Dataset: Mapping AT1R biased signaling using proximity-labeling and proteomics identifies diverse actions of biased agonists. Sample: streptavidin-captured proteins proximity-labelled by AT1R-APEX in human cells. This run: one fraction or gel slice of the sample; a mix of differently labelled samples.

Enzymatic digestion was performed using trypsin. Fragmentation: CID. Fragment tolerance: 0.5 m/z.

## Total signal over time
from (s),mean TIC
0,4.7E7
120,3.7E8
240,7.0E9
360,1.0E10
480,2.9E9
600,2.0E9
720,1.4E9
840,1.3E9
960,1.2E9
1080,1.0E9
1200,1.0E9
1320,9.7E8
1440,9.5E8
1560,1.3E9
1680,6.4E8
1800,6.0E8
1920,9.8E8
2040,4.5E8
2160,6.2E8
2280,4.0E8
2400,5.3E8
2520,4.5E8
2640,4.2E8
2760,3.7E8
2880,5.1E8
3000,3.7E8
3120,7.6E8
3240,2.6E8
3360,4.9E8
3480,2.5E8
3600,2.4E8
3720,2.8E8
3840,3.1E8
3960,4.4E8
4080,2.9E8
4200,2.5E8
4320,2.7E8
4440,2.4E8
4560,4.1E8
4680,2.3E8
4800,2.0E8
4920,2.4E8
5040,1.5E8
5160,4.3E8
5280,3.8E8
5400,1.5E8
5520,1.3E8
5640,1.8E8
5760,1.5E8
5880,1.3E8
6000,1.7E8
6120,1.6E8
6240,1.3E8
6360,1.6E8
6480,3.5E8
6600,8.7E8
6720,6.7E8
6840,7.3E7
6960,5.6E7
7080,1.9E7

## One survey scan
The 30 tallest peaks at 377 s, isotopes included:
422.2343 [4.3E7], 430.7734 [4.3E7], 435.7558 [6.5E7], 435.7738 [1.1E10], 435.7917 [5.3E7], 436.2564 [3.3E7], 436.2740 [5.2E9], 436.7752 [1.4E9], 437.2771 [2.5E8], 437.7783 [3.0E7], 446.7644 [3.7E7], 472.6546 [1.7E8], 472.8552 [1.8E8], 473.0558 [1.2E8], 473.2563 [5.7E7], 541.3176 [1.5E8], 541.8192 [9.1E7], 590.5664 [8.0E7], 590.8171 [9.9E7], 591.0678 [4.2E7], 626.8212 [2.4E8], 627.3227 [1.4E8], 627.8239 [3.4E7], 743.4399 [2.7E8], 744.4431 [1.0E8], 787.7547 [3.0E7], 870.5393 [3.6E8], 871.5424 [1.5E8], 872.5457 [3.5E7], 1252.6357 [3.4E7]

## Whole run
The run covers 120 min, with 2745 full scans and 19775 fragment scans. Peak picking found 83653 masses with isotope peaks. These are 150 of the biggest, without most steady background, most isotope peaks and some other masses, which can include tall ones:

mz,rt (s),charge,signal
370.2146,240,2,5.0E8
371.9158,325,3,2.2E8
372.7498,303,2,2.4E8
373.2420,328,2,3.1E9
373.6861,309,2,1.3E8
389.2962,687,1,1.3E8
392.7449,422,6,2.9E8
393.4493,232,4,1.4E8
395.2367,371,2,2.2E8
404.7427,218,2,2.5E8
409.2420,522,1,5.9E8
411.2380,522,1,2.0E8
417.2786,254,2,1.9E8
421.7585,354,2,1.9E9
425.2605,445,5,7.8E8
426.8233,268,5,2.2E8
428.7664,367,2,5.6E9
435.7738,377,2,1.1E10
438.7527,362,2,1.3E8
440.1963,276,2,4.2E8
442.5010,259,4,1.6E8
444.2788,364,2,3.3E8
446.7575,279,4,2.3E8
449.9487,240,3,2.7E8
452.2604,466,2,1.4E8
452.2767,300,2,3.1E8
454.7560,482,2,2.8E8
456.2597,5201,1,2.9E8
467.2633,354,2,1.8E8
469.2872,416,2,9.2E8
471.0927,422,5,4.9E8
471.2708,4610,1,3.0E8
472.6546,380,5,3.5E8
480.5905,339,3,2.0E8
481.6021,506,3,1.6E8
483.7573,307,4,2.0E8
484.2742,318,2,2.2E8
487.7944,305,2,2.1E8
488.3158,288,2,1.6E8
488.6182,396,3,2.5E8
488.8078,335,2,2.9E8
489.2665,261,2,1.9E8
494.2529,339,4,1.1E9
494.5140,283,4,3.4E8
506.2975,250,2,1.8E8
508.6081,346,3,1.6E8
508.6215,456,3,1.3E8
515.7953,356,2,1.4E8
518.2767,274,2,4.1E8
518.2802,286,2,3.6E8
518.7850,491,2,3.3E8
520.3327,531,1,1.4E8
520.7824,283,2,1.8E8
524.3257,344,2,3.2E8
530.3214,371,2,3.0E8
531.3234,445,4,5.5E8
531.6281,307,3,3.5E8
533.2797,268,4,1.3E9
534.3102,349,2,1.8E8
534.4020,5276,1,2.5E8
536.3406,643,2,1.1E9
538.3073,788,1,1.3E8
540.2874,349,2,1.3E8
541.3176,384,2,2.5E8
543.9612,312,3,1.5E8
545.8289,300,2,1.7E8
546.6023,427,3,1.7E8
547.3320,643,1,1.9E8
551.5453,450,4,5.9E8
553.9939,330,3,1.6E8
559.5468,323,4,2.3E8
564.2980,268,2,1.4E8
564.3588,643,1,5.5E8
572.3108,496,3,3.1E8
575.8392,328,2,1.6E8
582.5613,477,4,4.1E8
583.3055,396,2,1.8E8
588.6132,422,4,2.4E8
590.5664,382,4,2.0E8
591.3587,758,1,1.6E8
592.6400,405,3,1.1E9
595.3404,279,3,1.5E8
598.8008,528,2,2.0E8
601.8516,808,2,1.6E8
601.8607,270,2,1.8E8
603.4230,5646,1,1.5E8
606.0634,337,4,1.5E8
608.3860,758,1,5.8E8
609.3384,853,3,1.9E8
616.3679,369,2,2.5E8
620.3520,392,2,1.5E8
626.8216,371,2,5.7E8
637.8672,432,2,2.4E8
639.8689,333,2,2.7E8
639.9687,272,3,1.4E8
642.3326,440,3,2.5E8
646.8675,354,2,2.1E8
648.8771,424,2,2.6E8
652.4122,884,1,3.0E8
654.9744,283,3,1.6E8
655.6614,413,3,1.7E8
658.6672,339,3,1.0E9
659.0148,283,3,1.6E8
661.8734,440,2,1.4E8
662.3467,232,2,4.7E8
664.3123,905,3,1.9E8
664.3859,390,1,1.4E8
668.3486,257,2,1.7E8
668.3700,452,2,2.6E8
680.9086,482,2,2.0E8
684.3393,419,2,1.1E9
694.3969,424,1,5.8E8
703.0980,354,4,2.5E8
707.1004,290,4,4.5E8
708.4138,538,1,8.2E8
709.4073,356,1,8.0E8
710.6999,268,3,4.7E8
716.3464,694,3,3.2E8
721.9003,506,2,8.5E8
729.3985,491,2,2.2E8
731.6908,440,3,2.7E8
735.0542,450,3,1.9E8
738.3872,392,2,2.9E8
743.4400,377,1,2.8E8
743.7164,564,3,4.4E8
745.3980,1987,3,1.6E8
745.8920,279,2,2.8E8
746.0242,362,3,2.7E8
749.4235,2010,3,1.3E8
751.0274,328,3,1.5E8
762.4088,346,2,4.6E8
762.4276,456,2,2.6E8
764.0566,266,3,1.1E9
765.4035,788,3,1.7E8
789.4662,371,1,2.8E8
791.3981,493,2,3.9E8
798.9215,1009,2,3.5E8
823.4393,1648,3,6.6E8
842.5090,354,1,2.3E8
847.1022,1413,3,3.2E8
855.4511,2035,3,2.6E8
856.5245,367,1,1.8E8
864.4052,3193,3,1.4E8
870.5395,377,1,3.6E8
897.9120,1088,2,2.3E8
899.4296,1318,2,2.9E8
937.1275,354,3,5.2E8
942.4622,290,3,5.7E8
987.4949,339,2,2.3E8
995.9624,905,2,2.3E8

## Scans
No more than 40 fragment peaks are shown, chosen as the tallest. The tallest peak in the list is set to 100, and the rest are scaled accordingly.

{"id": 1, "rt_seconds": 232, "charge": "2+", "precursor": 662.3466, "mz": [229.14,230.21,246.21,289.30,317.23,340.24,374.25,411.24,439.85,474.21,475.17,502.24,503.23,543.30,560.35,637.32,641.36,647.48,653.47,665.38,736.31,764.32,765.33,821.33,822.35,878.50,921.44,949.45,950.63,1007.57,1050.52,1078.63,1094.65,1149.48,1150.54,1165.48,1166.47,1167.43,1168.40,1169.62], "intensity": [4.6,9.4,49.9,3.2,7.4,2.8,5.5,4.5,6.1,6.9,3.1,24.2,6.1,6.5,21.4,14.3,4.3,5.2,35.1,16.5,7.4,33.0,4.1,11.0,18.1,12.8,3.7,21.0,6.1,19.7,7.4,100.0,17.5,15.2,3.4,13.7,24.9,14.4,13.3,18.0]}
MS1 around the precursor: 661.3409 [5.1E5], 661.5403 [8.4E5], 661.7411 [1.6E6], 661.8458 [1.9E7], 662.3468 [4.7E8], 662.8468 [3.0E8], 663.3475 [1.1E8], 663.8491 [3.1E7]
Match: (tmt)-SGQYVGGAEAR
Estimated probability: 99%
Source protein: Streptavidin (P22629, Streptomyces avidinii), a common contaminant
Labelled peaks: [(229.14, "y2-NH3"), (246.21, "y2"), (289.30, "a1"), (317.23, "b1"), (374.25, "b2"), (474.21, "a3"), (502.24, "b3"), (543.30, "y6-NH3"), (560.35, "y6"), (637.32, "a4"), (641.36, "y7-H2O"), (647.48, "b4-H2O"), (653.47, "p-H2O++"), (665.38, "b4"), (764.32, "b5"), (765.33, "b5 isotope"), (821.33, "b6"), (822.35, "y8"), (878.50, "b7"), (921.44, "a8"), (949.45, "b8"), (1007.57, "y10"), (1050.52, "a9"), (1078.63, "b9"), (1149.48, "b10"), (1150.54, "b10 isotope")]

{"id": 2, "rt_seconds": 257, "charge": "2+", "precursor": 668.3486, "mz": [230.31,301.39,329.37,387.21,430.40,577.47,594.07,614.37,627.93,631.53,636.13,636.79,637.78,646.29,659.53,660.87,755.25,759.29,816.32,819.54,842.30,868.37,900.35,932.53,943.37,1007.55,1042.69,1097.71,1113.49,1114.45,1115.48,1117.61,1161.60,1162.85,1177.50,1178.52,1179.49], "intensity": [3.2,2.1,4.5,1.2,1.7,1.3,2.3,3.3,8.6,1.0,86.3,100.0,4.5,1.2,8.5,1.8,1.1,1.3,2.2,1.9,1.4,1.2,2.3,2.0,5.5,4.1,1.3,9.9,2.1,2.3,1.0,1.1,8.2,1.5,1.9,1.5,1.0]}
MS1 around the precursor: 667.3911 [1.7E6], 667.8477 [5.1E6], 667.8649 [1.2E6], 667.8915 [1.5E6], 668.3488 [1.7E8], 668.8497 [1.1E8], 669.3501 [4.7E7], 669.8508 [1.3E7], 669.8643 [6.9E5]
Match: (tmt)-VTM(ox)QNLNDR
Estimated probability: 90%
Source protein: Keratin, type I cytoskeletal 10 (KRT10, P13645) (or a close relative), a common contaminant
Labelled peaks: [(301.39, "a1"), (329.37, "b1"), (430.40, "b2"), (614.37, "y5-NH3"), (659.53, "p-H2O++"), (819.54, "b5"), (932.53, "b6"), (1007.55, "y8"), (1161.60, "b8")]

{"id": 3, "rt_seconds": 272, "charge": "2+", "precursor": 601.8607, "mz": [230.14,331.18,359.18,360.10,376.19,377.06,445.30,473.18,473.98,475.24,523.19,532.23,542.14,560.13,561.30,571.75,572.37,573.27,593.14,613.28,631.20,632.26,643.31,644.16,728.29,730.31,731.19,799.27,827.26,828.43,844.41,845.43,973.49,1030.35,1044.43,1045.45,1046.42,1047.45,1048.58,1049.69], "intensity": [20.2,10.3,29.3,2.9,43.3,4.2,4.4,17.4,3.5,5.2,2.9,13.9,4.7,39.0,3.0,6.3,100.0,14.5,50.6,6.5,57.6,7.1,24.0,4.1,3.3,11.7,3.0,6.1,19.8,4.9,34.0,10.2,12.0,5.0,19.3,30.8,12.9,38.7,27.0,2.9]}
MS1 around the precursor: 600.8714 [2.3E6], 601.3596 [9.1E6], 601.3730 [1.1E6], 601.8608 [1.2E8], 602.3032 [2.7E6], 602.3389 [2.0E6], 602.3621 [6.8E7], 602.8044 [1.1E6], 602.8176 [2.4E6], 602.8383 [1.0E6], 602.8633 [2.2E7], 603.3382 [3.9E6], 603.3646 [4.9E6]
Match: (tmt)-ENSAPVK(tmt)
Estimated probability: 99%
Source protein: Peripheral plasma membrane protein CASK (CASK, O14936)
Labelled peaks: [(331.18, "a1"), (359.18, "b1 or y1-NH3"), (376.19, "y1"), (377.06, "y1 isotope"), (445.30, "a2"), (473.18, "b2"), (473.98, "b2 isotope"), (475.24, "y2"), (532.23, "a3"), (542.14, "b3-H2O"), (560.13, "b3"), (561.30, "b3 isotope"), (572.37, "y3"), (573.27, "y3 isotope"), (593.14, "p-H2O++"), (613.28, "b4-H2O"), (631.20, "b4"), (632.26, "b4 isotope"), (643.31, "y4"), (644.16, "y4 isotope"), (728.29, "b5"), (730.31, "y5"), (731.19, "y5 isotope"), (799.27, "a6"), (827.26, "b6"), (828.43, "b6 isotope"), (844.41, "y6"), (845.43, "y6 isotope")]

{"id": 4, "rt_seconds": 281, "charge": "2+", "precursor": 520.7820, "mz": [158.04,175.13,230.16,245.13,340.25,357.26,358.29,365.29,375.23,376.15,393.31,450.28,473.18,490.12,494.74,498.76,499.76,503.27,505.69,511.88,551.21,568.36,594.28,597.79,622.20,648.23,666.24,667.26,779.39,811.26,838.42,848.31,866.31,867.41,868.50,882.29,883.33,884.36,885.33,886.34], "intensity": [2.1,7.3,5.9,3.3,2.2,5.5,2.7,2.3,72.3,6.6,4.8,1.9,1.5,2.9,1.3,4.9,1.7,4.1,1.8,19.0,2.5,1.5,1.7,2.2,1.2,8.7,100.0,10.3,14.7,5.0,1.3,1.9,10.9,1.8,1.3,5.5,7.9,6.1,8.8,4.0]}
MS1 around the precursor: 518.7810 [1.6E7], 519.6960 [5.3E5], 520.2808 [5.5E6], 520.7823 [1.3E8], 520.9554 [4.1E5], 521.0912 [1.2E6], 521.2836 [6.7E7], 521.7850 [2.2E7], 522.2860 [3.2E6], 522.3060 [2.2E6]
Match: (tmt)-YGTDLSR
Estimated probability: 99%
Source protein: Sodium/potassium-transporting ATPase subunit alpha-1 (ATP1A1, P05023)
Labelled peaks: [(158.04, "y1-NH3"), (175.13, "y1"), (245.13, "y2-NH3"), (357.26, "y3-H2O"), (365.29, "a1"), (375.23, "y3"), (376.15, "y3 isotope"), (393.31, "b1"), (490.12, "y4"), (511.88, "p-H2O++"), (551.21, "b3"), (648.23, "y6"), (666.24, "b4"), (667.26, "b4 isotope"), (779.39, "b5"), (866.31, "b6"), (867.41, "b6 isotope")]

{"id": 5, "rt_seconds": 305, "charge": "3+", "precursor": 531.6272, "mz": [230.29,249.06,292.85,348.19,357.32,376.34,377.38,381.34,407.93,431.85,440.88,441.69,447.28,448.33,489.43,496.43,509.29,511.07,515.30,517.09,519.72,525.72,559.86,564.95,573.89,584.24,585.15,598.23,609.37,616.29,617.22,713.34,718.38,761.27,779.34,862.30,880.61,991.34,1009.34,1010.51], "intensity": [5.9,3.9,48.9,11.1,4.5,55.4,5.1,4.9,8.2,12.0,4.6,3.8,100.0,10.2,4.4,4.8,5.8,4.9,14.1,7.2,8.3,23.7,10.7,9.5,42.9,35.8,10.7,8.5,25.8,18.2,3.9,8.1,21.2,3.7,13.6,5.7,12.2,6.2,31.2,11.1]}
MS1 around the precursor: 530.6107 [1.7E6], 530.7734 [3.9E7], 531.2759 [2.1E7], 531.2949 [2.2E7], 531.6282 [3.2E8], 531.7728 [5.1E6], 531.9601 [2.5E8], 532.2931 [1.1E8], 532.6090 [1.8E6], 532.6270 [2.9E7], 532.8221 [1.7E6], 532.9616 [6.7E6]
Match: (tmt)-DAVTYTEHAK(tmt)
Estimated probability: 99%
Source protein: Histone H4 (H4C1, P62805)
Labelled peaks: [(292.85, "y3++"), (357.32, "y4++"), (376.34, "y1"), (377.38, "y1 isotope"), (381.34, "b5-H2O++"), (407.93, "y5++"), (431.85, "b6-H2O++"), (440.88, "b6++"), (447.28, "y2"), (448.33, "y2 isotope"), (489.43, "y6++"), (496.43, "b7-H2O++"), (515.30, "b3"), (525.72, "p-H2O+++"), (564.95, "b8-H2O++"), (573.89, "b8++"), (584.24, "y3"), (585.15, "y3 isotope"), (598.23, "b4-H2O"), (609.37, "b9++"), (616.29, "b4"), (617.22, "b4 isotope"), (713.34, "y4"), (761.27, "b5-H2O"), (779.34, "b5"), (862.30, "b6-H2O"), (880.61, "b6"), (991.34, "b7-H2O"), (1009.34, "b7"), (1010.51, "b7 isotope")]

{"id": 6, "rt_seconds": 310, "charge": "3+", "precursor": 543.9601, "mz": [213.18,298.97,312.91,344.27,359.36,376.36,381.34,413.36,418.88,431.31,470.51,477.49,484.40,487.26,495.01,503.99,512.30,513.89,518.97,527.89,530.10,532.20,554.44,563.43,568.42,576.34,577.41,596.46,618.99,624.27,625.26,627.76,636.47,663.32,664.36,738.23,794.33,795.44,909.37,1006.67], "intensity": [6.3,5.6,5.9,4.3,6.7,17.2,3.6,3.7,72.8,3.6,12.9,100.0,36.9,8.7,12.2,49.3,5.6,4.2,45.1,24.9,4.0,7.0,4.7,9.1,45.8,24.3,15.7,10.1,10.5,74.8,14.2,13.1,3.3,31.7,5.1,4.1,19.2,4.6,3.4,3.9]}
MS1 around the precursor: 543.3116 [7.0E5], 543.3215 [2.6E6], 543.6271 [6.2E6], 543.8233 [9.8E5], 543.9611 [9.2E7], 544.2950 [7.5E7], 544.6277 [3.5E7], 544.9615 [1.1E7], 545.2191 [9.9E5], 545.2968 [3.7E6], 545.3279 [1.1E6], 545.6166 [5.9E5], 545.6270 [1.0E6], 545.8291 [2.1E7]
Match: (tmt)-EQHPDMSVTK(tmt)
Estimated probability: 99%
Source protein: Band 4.1-like protein 3 (EPB41L3, Q9Y2J2) (or a close relative)
Labelled peaks: [(312.91, "b3++"), (376.36, "y1"), (418.88, "b5++"), (477.49, "y2"), (484.40, "b6++"), (487.26, "b2"), (495.01, "y7-H2O++"), (503.99, "y7++"), (518.97, "b7-H2O++"), (527.89, "b7++"), (563.43, "y8-H2O++"), (568.42, "b8-H2O++"), (576.34, "y3"), (596.46, "a3"), (618.99, "b9-H2O++"), (624.27, "b3"), (625.26, "b3 isotope"), (636.47, "y9++"), (663.32, "y4"), (664.36, "y4 isotope"), (794.33, "y5"), (795.44, "y5 isotope"), (909.37, "y6"), (1006.67, "y7")]

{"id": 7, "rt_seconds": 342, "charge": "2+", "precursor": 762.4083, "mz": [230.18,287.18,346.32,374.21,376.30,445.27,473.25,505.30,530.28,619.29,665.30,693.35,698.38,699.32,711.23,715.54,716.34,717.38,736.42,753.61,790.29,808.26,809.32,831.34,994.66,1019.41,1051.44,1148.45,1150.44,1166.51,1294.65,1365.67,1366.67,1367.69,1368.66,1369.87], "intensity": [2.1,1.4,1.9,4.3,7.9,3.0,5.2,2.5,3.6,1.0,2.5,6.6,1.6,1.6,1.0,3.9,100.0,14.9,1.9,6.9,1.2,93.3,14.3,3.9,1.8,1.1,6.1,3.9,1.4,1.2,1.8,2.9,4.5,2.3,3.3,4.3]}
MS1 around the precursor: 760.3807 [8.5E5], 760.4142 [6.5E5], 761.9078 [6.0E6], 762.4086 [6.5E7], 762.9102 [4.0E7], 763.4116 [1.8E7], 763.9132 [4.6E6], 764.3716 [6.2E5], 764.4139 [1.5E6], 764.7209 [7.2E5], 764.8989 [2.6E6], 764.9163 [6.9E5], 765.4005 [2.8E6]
Match: (tmt)-GSVGYDPNEK(tmt)
Estimated probability: 99%
Source protein: Propionyl-CoA carboxylase alpha chain, mitochondrial (PCCA, P05165)
Labelled peaks: [(287.18, "b1"), (374.21, "b2"), (376.30, "y1"), (445.27, "a3"), (473.25, "b3"), (505.30, "y2"), (530.28, "b4"), (619.29, "y3"), (665.30, "a5"), (693.35, "b5"), (698.38, "y4-H2O"), (699.32, "y4-NH3"), (716.34, "y4"), (717.38, "y4 isotope"), (753.61, "p-H2O++"), (808.26, "b6"), (809.32, "b6 isotope"), (831.34, "y5"), (1019.41, "b8"), (1051.44, "y7"), (1148.45, "b9")]

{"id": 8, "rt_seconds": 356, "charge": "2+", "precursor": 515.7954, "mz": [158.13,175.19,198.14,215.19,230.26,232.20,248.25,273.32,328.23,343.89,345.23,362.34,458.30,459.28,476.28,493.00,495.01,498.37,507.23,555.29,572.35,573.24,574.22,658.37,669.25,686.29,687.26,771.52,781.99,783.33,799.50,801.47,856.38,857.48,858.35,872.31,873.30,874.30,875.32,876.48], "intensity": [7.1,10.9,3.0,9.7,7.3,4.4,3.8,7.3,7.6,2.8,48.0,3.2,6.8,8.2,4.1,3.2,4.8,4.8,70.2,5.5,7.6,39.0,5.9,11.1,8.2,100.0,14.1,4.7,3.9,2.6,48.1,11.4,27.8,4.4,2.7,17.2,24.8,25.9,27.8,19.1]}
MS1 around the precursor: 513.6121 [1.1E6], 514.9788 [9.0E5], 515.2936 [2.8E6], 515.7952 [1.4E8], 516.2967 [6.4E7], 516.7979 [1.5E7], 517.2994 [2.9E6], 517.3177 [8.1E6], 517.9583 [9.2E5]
Match: (tmt)-DNNLLGR
Estimated probability: 99%
Source protein: Heat shock 70 kDa protein 1A (HSPA1A, P0DMV8) (or a close relative)
Labelled peaks: [(158.13, "y1-NH3"), (175.19, "y1"), (215.19, "y2-NH3"), (232.20, "y2"), (328.23, "y3-NH3"), (343.89, "y6++"), (345.23, "y3 or b1"), (458.30, "y4"), (459.28, "b2"), (572.35, "y5"), (573.24, "b3"), (574.22, "b3 isotope"), (658.37, "a4"), (669.25, "b4-NH3"), (686.29, "y6 or b4"), (771.52, "a5"), (799.50, "b5"), (856.38, "b6"), (857.48, "b6 isotope")]

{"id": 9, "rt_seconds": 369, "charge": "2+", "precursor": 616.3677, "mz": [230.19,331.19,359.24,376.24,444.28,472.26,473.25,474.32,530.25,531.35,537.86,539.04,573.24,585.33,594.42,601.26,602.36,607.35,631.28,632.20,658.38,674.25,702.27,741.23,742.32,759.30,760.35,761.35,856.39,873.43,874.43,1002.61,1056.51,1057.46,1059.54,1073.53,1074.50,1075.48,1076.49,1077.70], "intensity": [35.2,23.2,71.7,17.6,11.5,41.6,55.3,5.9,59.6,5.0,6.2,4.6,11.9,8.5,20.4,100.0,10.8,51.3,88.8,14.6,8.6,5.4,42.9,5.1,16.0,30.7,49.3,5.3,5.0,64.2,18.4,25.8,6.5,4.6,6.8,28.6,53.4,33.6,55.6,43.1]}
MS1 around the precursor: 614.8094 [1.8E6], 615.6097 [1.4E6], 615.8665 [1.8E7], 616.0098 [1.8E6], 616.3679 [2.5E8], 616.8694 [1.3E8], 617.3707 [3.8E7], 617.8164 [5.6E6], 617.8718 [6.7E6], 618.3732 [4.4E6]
Match: (tmt)-ELETGPK(tmt)
Estimated probability: 99%
Source protein: Src substrate cortactin (CTTN, Q14247)
Labelled peaks: [(331.19, "a1"), (359.24, "b1"), (376.24, "y1"), (444.28, "a2"), (472.26, "b2"), (473.25, "y2"), (474.32, "y2 isotope"), (530.25, "y3"), (531.35, "y3 isotope"), (573.24, "a3"), (601.26, "b3"), (602.36, "b3 isotope"), (607.35, "p-H2O++"), (631.28, "y4"), (632.20, "y4 isotope"), (674.25, "a4"), (702.27, "b4"), (741.23, "b5-H2O"), (742.32, "y5-H2O"), (759.30, "b5"), (760.35, "y5"), (761.35, "y5 isotope"), (873.43, "y6"), (874.43, "y6 isotope")]

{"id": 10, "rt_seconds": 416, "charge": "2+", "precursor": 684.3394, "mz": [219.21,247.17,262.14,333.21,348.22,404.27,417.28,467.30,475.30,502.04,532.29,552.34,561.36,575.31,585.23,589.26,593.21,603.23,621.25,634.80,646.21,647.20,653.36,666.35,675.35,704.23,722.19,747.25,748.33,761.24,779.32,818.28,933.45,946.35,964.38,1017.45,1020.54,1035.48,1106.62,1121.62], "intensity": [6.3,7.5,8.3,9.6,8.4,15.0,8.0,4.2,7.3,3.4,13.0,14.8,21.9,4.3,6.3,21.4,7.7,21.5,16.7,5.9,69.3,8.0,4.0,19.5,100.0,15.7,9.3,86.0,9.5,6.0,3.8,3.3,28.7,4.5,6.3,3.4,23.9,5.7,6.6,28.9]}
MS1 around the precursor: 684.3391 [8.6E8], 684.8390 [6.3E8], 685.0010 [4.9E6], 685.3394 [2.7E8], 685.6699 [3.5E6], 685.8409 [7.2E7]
Match: VFTSWTGGGAAASR
Estimated probability: 99%
Source protein: Protease 1 (P15636, Achromobacter lyticus), a common contaminant
Labelled peaks: [(219.21, "a2"), (247.17, "b2"), (262.14, "y2"), (333.21, "y3"), (348.22, "b3"), (404.27, "y4"), (417.28, "b4-H2O"), (467.30, "y10++"), (475.30, "y5"), (532.29, "y6"), (552.34, "y12-H2O++"), (561.36, "y12++"), (589.26, "y7"), (593.21, "a5"), (603.23, "b5-H2O"), (621.25, "b5"), (634.80, "y13++"), (646.21, "y8"), (647.20, "y8 isotope"), (675.35, "p-H2O++"), (704.23, "b6-H2O"), (722.19, "b6"), (747.25, "y9"), (748.33, "y9 isotope"), (761.24, "b7-H2O"), (779.32, "b7"), (818.28, "b8-H2O"), (933.45, "y10"), (946.35, "b10-H2O"), (964.38, "b10"), (1017.45, "b11-H2O"), (1020.54, "y11"), (1035.48, "b11"), (1106.62, "b12"), (1121.62, "y12")]

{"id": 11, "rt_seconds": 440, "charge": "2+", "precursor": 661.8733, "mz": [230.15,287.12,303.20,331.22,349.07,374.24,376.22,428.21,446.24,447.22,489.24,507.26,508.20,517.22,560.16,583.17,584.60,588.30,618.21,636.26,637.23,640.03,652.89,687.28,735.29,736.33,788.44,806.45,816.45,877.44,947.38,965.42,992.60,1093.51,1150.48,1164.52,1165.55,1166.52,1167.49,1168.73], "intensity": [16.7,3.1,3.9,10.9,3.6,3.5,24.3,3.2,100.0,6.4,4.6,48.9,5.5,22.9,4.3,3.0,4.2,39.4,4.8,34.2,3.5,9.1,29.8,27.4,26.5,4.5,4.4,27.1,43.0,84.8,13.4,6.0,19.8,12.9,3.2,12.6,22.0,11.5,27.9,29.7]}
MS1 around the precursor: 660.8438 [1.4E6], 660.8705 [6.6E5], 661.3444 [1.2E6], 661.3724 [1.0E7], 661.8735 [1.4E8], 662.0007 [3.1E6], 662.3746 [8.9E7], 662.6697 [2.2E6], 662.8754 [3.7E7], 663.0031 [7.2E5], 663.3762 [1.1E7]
Match: (tmt)-TDAAVEMK(tmt)
Estimated probability: 99%
Source protein: Drebrin (DBN1, Q16643)
Labelled peaks: [(303.20, "a1"), (331.22, "b1"), (376.22, "y1"), (428.21, "b2-H2O"), (446.24, "b2"), (447.22, "b2 isotope"), (507.26, "y2"), (508.20, "y2 isotope"), (517.22, "b3"), (588.30, "b4"), (618.21, "y3-H2O"), (636.26, "y3"), (637.23, "y3 isotope"), (652.89, "p-H2O++"), (687.28, "b5"), (735.29, "y4"), (736.33, "y4 isotope"), (806.45, "y5"), (816.45, "b6"), (877.44, "y6"), (947.38, "b7"), (992.60, "y7")]

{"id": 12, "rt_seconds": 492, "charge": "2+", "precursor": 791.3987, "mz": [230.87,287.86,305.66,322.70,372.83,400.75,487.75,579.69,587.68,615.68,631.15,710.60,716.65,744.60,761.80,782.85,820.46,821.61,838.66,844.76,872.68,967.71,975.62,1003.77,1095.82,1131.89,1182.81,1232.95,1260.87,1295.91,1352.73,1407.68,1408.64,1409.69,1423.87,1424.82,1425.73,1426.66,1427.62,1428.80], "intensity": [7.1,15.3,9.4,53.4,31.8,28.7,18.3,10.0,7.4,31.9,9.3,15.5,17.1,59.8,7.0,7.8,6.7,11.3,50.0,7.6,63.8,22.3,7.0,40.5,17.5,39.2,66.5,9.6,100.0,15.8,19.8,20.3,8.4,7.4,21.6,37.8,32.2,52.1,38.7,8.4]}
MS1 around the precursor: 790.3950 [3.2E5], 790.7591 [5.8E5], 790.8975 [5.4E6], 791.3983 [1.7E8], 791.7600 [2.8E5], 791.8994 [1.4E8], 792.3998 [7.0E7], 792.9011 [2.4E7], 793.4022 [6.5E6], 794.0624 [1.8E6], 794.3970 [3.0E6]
Match: (tmt)-GISQEQMQEFR
Estimated probability: 99%
Source protein: Alpha-actinin-4 (ACTN4, O43707)
Labelled peaks: [(400.75, "b2"), (487.75, "b3"), (579.69, "y4"), (587.68, "a4"), (615.68, "b4"), (710.60, "y5"), (716.65, "a5"), (744.60, "b5"), (782.85, "p-H2O++"), (820.46, "y6-H2O"), (821.61, "y6-NH3"), (838.66, "y6"), (844.76, "a6"), (872.68, "b6"), (967.71, "y7"), (975.62, "a7"), (1003.77, "b7"), (1095.82, "y8"), (1131.89, "b8"), (1182.81, "y9"), (1232.95, "a9"), (1260.87, "b9"), (1295.91, "y10"), (1407.68, "b10"), (1408.64, "b10 isotope")]

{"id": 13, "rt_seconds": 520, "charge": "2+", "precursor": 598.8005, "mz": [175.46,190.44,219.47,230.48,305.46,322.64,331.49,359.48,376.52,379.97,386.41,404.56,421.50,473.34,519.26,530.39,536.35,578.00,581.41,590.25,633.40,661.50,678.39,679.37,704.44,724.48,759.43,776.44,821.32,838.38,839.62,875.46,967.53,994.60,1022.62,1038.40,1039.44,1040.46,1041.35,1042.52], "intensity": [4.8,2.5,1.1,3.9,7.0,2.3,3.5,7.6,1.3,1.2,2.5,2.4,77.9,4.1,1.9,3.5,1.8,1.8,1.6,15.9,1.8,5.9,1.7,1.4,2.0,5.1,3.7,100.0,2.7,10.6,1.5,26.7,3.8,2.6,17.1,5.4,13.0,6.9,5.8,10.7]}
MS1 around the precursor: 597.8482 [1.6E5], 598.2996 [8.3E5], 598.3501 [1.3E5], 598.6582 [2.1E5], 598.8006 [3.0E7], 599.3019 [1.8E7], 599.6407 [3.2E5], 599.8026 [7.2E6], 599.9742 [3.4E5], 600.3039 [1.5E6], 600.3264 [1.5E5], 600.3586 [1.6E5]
Match: (tmt)-ENGMDVFR
Estimated probability: 99%
Source protein: Pyruvate carboxylase, mitochondrial (PC, P11498)
Labelled peaks: [(175.46, "y1"), (331.49, "a1"), (359.48, "b1"), (421.50, "y3"), (473.34, "b2"), (530.39, "b3"), (590.25, "p-H2O++"), (661.50, "b4"), (724.48, "y6"), (759.43, "b5-NH3"), (776.44, "b5"), (838.38, "y7"), (875.46, "b6"), (994.60, "a7"), (1022.62, "b7")]

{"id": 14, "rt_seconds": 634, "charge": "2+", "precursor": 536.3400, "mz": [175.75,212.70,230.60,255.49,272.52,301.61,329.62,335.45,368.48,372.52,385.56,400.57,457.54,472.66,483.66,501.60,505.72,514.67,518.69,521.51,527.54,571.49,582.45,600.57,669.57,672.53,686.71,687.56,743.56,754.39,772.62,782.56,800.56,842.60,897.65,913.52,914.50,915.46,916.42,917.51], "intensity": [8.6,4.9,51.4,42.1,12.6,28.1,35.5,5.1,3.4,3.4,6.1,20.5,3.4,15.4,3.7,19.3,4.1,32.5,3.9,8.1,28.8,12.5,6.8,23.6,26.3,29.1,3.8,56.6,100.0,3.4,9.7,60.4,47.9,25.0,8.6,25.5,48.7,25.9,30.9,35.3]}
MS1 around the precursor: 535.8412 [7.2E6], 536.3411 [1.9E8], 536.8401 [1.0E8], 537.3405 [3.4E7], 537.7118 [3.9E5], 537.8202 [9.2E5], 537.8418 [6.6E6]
Match: (tmt)-VATVSLPR
Estimated probability: 99%
Source protein: Trypsin (P00761, Sus scrofa), a common contaminant
Labelled peaks: [(272.52, "y2"), (301.61, "a1"), (329.62, "b1"), (368.48, "y3-NH3"), (385.56, "y3"), (400.57, "b2"), (472.66, "y4"), (483.66, "b3-H2O"), (501.60, "b3"), (527.54, "p-H2O++"), (571.49, "y5"), (582.45, "b4-H2O"), (600.57, "b4"), (669.57, "b5-H2O"), (672.53, "y6"), (687.56, "b5"), (743.56, "y7"), (772.62, "a6"), (800.56, "b6"), (897.65, "b7")]

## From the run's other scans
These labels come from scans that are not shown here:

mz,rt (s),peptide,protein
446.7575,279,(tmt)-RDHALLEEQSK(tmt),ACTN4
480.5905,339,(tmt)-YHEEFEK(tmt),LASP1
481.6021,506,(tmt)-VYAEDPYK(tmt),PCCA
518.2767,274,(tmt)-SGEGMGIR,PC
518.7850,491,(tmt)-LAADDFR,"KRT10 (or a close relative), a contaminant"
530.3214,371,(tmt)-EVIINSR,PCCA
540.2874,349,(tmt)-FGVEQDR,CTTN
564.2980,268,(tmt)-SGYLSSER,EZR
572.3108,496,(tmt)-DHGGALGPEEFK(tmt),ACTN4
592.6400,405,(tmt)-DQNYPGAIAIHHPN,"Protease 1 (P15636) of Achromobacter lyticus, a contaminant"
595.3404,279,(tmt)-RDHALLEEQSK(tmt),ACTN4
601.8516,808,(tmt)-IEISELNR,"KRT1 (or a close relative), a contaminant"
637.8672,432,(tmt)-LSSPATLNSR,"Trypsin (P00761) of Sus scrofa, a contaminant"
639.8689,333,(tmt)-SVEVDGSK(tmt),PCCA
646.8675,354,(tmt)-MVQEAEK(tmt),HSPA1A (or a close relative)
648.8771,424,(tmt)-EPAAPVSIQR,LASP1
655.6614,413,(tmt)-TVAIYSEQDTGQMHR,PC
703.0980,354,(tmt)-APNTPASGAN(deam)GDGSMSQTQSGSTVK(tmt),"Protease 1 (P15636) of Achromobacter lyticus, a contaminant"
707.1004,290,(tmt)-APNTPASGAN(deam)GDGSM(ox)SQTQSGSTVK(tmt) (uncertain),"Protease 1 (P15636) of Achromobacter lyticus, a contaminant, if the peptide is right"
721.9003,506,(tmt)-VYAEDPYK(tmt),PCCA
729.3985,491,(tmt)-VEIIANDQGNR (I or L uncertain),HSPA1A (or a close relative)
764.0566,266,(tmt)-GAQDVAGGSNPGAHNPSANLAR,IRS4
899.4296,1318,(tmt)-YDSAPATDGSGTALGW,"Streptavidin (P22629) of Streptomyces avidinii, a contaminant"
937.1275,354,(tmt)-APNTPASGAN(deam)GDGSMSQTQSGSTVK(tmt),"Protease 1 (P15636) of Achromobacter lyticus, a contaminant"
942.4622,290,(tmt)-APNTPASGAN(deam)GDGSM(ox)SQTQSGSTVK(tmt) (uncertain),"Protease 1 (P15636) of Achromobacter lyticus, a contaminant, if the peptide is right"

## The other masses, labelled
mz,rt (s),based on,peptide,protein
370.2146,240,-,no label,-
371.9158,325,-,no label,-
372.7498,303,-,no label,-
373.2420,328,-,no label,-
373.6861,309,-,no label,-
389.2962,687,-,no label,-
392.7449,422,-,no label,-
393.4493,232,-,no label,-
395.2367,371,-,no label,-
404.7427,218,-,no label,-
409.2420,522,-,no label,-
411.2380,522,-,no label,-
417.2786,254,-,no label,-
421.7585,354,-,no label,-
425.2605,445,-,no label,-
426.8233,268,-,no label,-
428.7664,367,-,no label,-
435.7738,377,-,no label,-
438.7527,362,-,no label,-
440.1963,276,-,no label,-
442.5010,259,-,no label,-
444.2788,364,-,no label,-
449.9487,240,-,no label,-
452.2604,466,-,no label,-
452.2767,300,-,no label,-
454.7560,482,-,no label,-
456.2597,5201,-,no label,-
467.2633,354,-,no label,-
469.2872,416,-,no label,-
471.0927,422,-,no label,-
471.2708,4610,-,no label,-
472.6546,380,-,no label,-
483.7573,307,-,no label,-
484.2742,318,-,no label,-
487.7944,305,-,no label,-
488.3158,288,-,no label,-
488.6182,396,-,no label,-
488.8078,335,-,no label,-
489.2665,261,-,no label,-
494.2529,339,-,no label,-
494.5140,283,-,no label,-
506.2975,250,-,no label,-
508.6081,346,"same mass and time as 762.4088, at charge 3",(tmt)-GSVGYDPNEK(tmt),PCCA
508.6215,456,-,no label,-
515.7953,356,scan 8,(tmt)-DNNLLGR,HSPA1A (or a close relative)
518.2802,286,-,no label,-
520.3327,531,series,"probably a PEG-type polymer or detergent, in a series with steps of C2H4O",-
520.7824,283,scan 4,(tmt)-YGTDLSR,ATP1A1
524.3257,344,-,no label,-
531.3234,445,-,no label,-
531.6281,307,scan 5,(tmt)-DAVTYTEHAK(tmt),H4C1
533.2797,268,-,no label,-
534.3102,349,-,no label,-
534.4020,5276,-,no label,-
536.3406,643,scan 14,(tmt)-VATVSLPR,"Trypsin (P00761) of Sus scrofa, a contaminant"
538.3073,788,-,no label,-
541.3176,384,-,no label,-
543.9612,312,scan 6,(tmt)-EQHPDMSVTK(tmt),EPB41L3 (or a close relative)
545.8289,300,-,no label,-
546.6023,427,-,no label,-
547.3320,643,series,"probably a PEG-type polymer or detergent, in a series with steps of C2H4O",-
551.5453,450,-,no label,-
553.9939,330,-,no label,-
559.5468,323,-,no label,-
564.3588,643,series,"probably a PEG-type polymer or detergent, in a series with steps of C2H4O",-
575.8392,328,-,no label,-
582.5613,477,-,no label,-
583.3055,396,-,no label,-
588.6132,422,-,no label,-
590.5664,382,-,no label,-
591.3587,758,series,"probably a PEG-type polymer or detergent, in a series with steps of C2H4O",-
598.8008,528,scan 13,(tmt)-ENGMDVFR,PC
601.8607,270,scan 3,(tmt)-ENSAPVK(tmt),CASK
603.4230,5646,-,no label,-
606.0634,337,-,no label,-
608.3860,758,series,"probably a PEG-type polymer or detergent, in a series with steps of C2H4O",-
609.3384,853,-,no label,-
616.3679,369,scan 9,(tmt)-ELETGPK(tmt),CTTN
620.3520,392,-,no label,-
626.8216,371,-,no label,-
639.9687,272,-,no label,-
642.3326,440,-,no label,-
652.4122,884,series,"probably a PEG-type polymer or detergent, in a series with steps of C2H4O",-
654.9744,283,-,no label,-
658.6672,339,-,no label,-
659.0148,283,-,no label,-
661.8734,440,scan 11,(tmt)-TDAAVEMK(tmt),DBN1
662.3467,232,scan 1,(tmt)-SGQYVGGAEAR,"Streptavidin (P22629) of Streptomyces avidinii, a contaminant"
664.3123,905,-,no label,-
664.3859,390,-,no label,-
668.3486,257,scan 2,(tmt)-VTM(ox)QNLNDR,"KRT10 (or a close relative), a contaminant"
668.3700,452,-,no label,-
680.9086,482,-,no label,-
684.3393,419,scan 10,VFTSWTGGGAAASR,"Protease 1 (P15636) of Achromobacter lyticus, a contaminant"
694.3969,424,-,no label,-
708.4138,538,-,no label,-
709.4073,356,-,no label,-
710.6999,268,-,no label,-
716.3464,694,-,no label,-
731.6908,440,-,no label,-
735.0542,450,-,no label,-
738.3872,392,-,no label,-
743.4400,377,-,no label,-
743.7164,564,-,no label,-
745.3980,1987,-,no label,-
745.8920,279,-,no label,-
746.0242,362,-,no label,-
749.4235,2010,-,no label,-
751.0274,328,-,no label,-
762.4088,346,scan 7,(tmt)-GSVGYDPNEK(tmt),PCCA
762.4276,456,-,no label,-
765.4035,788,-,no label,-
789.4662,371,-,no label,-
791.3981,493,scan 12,(tmt)-GISQEQMQEFR,ACTN4
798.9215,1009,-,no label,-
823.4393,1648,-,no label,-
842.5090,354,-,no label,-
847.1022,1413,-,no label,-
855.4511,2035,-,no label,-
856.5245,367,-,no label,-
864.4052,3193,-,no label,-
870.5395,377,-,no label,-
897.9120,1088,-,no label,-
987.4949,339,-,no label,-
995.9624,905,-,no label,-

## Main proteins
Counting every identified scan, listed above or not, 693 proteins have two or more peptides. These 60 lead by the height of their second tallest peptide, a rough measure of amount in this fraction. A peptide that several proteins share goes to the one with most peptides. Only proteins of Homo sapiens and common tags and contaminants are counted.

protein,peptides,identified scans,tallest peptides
"Protease 1 (P15636, Achromobacter lyticus), a common contaminant",24,67,1.1E9 1.1E9 5.7E8
"Propionyl-CoA carboxylase alpha chain, mitochondrial (PCCA, P05165)",45,64,8.5E8 4.6E8 3.0E8
"Pyruvate carboxylase, mitochondrial (PC, P11498)",60,112,4.3E8 4.1E8 2.0E8
"Alpha-actinin-4 (ACTN4, O43707)",40,63,3.9E8 3.1E8 1.5E8
"Streptavidin (P22629, Streptomyces avidinii), a common contaminant",19,30,4.7E8 2.9E8 8.2E7
"Trypsin (P00761, Sus scrofa), a common contaminant",15,24,1.1E9 2.4E8 4.4E7
"Heat shock 70 kDa protein 1A (HSPA1A, P0DMV8)",16,17,2.2E8 2.1E8 1.4E8
"LIM and SH3 domain protein 1 (LASP1, Q14847)",3,5,2.6E8 2.0E8 1.6E7
"Keratin, type I cytoskeletal 10 (KRT10, P13645), a common contaminant",17,22,3.3E8 1.7E8 7.6E7
"Src substrate cortactin (CTTN, Q14247)",12,12,2.5E8 1.3E8 4.0E7
"Keratin, type II cytoskeletal 1 (KRT1, P04264), a common contaminant",27,34,1.6E8 1.2E8 9.9E7
"Keratin, type I cytoskeletal 9 (KRT9, P35527), a common contaminant",15,20,1.2E8 1.1E8 6.4E7
"Ezrin (EZR, P15311)",16,24,1.4E8 9.9E7 7.4E7
"Clathrin heavy chain 1 (CLTC, Q00610)",45,50,1.6E8 9.7E7 5.2E7
"Annexin A7 (ANXA7, P20073)",7,7,1.2E8 8.8E7 2.8E7
"Lipolysis-stimulated lipoprotein receptor (LSR, Q86X29)",14,14,1.3E8 8.1E7 4.7E7
"Acetyl-CoA carboxylase 1 (ACACA, Q13085)",73,93,1.2E8 7.5E7 5.3E7
"Band 4.1-like protein 3 (EPB41L3, Q9Y2J2)",13,14,1.5E8 7.1E7 1.6E7
"Peripheral plasma membrane protein CASK (CASK, O14936)",11,12,1.8E8 6.8E7 4.6E6
"Keratin, type II cytoskeletal 2 epidermal (KRT2, P35908), a common contaminant",13,15,7.3E7 6.7E7 3.1E7
"Insulin receptor substrate 4 (IRS4, O14654)",29,55,1.1E9 6.5E7 4.9E7
"Sodium/potassium-transporting ATPase subunit alpha-1 (ATP1A1, P05023)",22,28,1.8E8 6.5E7 3.2E7
"Actin, cytoplasmic 2 (ACTG1, P63261)",24,33,1.8E8 6.1E7 5.4E7
"Treacle protein (TCOF1, Q13428)",3,4,9.3E7 5.2E7 2.3E6
"Band 4.1-like protein 2 (EPB41L2, O43491)",16,18,7.2E7 5.1E7 4.6E7
"Filamin-A (FLNA, P21333)",38,44,5.3E7 5.0E7 4.3E7
"Heat shock protein HSP 90-alpha (HSP90AA1, P07900)",16,16,6.2E7 5.0E7 3.2E7
"Alpha-actinin-1 (ACTN1, P12814)",11,14,5.2E7 5.0E7 4.7E7
"Elongation factor 2 (EEF2, P13639)",12,17,5.7E7 4.2E7 1.3E7
"Neutral amino acid transporter B(0) (SLC1A5, Q15758)",14,16,1.0E8 4.2E7 1.3E7
"Methylcrotonoyl-CoA carboxylase subunit alpha, mitochondrial (MCCC1, Q96RQ3)",20,23,7.0E7 4.1E7 5.4E6
"Acyl-CoA 6-desaturase (FADS2, O95864)",8,8,6.6E7 3.9E7 5.4E6
"Elongation factor 1-alpha 1 (EEF1A1, P68104) (or a close relative)",6,6,4.2E7 3.7E7 8.2E6
"Monocarboxylate transporter 1 (SLC16A1, P53985)",8,10,5.1E7 3.6E7 1.7E7
"Catenin delta-1 (CTNND1, O60716)",20,26,7.6E7 3.2E7 2.1E7
"Tight junction protein 1 (TJP1, Q07157)",10,10,4.0E7 3.2E7 1.9E7
"Thyroid receptor-interacting protein 6 (TRIP6, Q15654)",6,6,7.9E7 3.2E7 4.1E6
"Tubulin alpha-1B chain (TUBA1B, P68363) (or a close relative)",14,16,6.5E7 3.1E7 1.0E7
"Protein kinase C alpha type (PRKCA, P17252)",6,6,3.4E7 3.0E7 4.0E5
"Programmed cell death 6-interacting protein (PDCD6IP, Q8WUM4)",11,11,5.2E7 2.8E7 2.0E7
"Tight junction protein 2 (TJP2, Q9UDY2)",8,8,3.3E7 2.7E7 9.9E6
"Drebrin (DBN1, Q16643)",5,7,1.4E8 2.6E7 5.0E6
"Utrophin (UTRN, P46939)",21,21,3.1E7 2.4E7 1.2E7
"Tubulin beta chain (TUBB, P07437)",11,12,2.6E7 2.4E7 1.7E7
"Type-1 angiotensin II receptor (AGTR1, P30556)",10,10,4.3E7 2.4E7 2.2E6
"Radixin (RDX, P35241)",6,6,3.9E7 2.3E7 4.6E6
"Vimentin (VIM, P08670)",10,11,5.3E7 2.2E7 1.6E7
"Heat shock cognate 71 kDa protein (HSPA8, P11142)",9,9,4.4E7 2.2E7 4.2E6
"Peptidyl-prolyl cis-trans isomerase FKBP4 (FKBP4, Q02790)",11,11,3.7E7 2.1E7 1.9E7
"Heterogeneous nuclear ribonucleoproteins A2/B1 (HNRNPA2B1, P22626)",5,6,2.2E7 2.1E7 7.4E6
"Ras GTPase-activating-like protein IQGAP1 (IQGAP1, P46940)",26,28,2.6E7 2.0E7 1.6E7
"BAG family molecular chaperone regulator 3 (BAG3, O95817)",3,3,2.4E7 1.9E7 6.4E6
"Afadin (AFDN, P55196)",22,24,2.4E7 1.8E7 1.2E7
"Filamin-B (FLNB, O75369)",18,18,3.4E7 1.8E7 1.3E7
"Isoform 2 of Tropomyosin alpha-3 chain (TPM3, P06753-2)",5,5,4.2E7 1.8E7 6.0E6
"Histone H4 (H4C1, P62805)",4,4,3.5E8 1.8E7 3.5E6
"Guanine nucleotide-binding protein subunit alpha-11 (GNA11, P29992)",4,4,1.0E8 1.8E7 1.1E7
"Neuroblast differentiation-associated protein AHNAK (AHNAK, Q09666)",28,28,2.5E7 1.7E7 6.9E6
"Eukaryotic translation initiation factor 4 gamma 1 (EIF4G1, Q04637)",7,7,2.6E7 1.6E7 6.1E6
"Ribosome-binding protein 1 (RRBP1, Q9P2E9)",2,2,3.2E7 1.6E7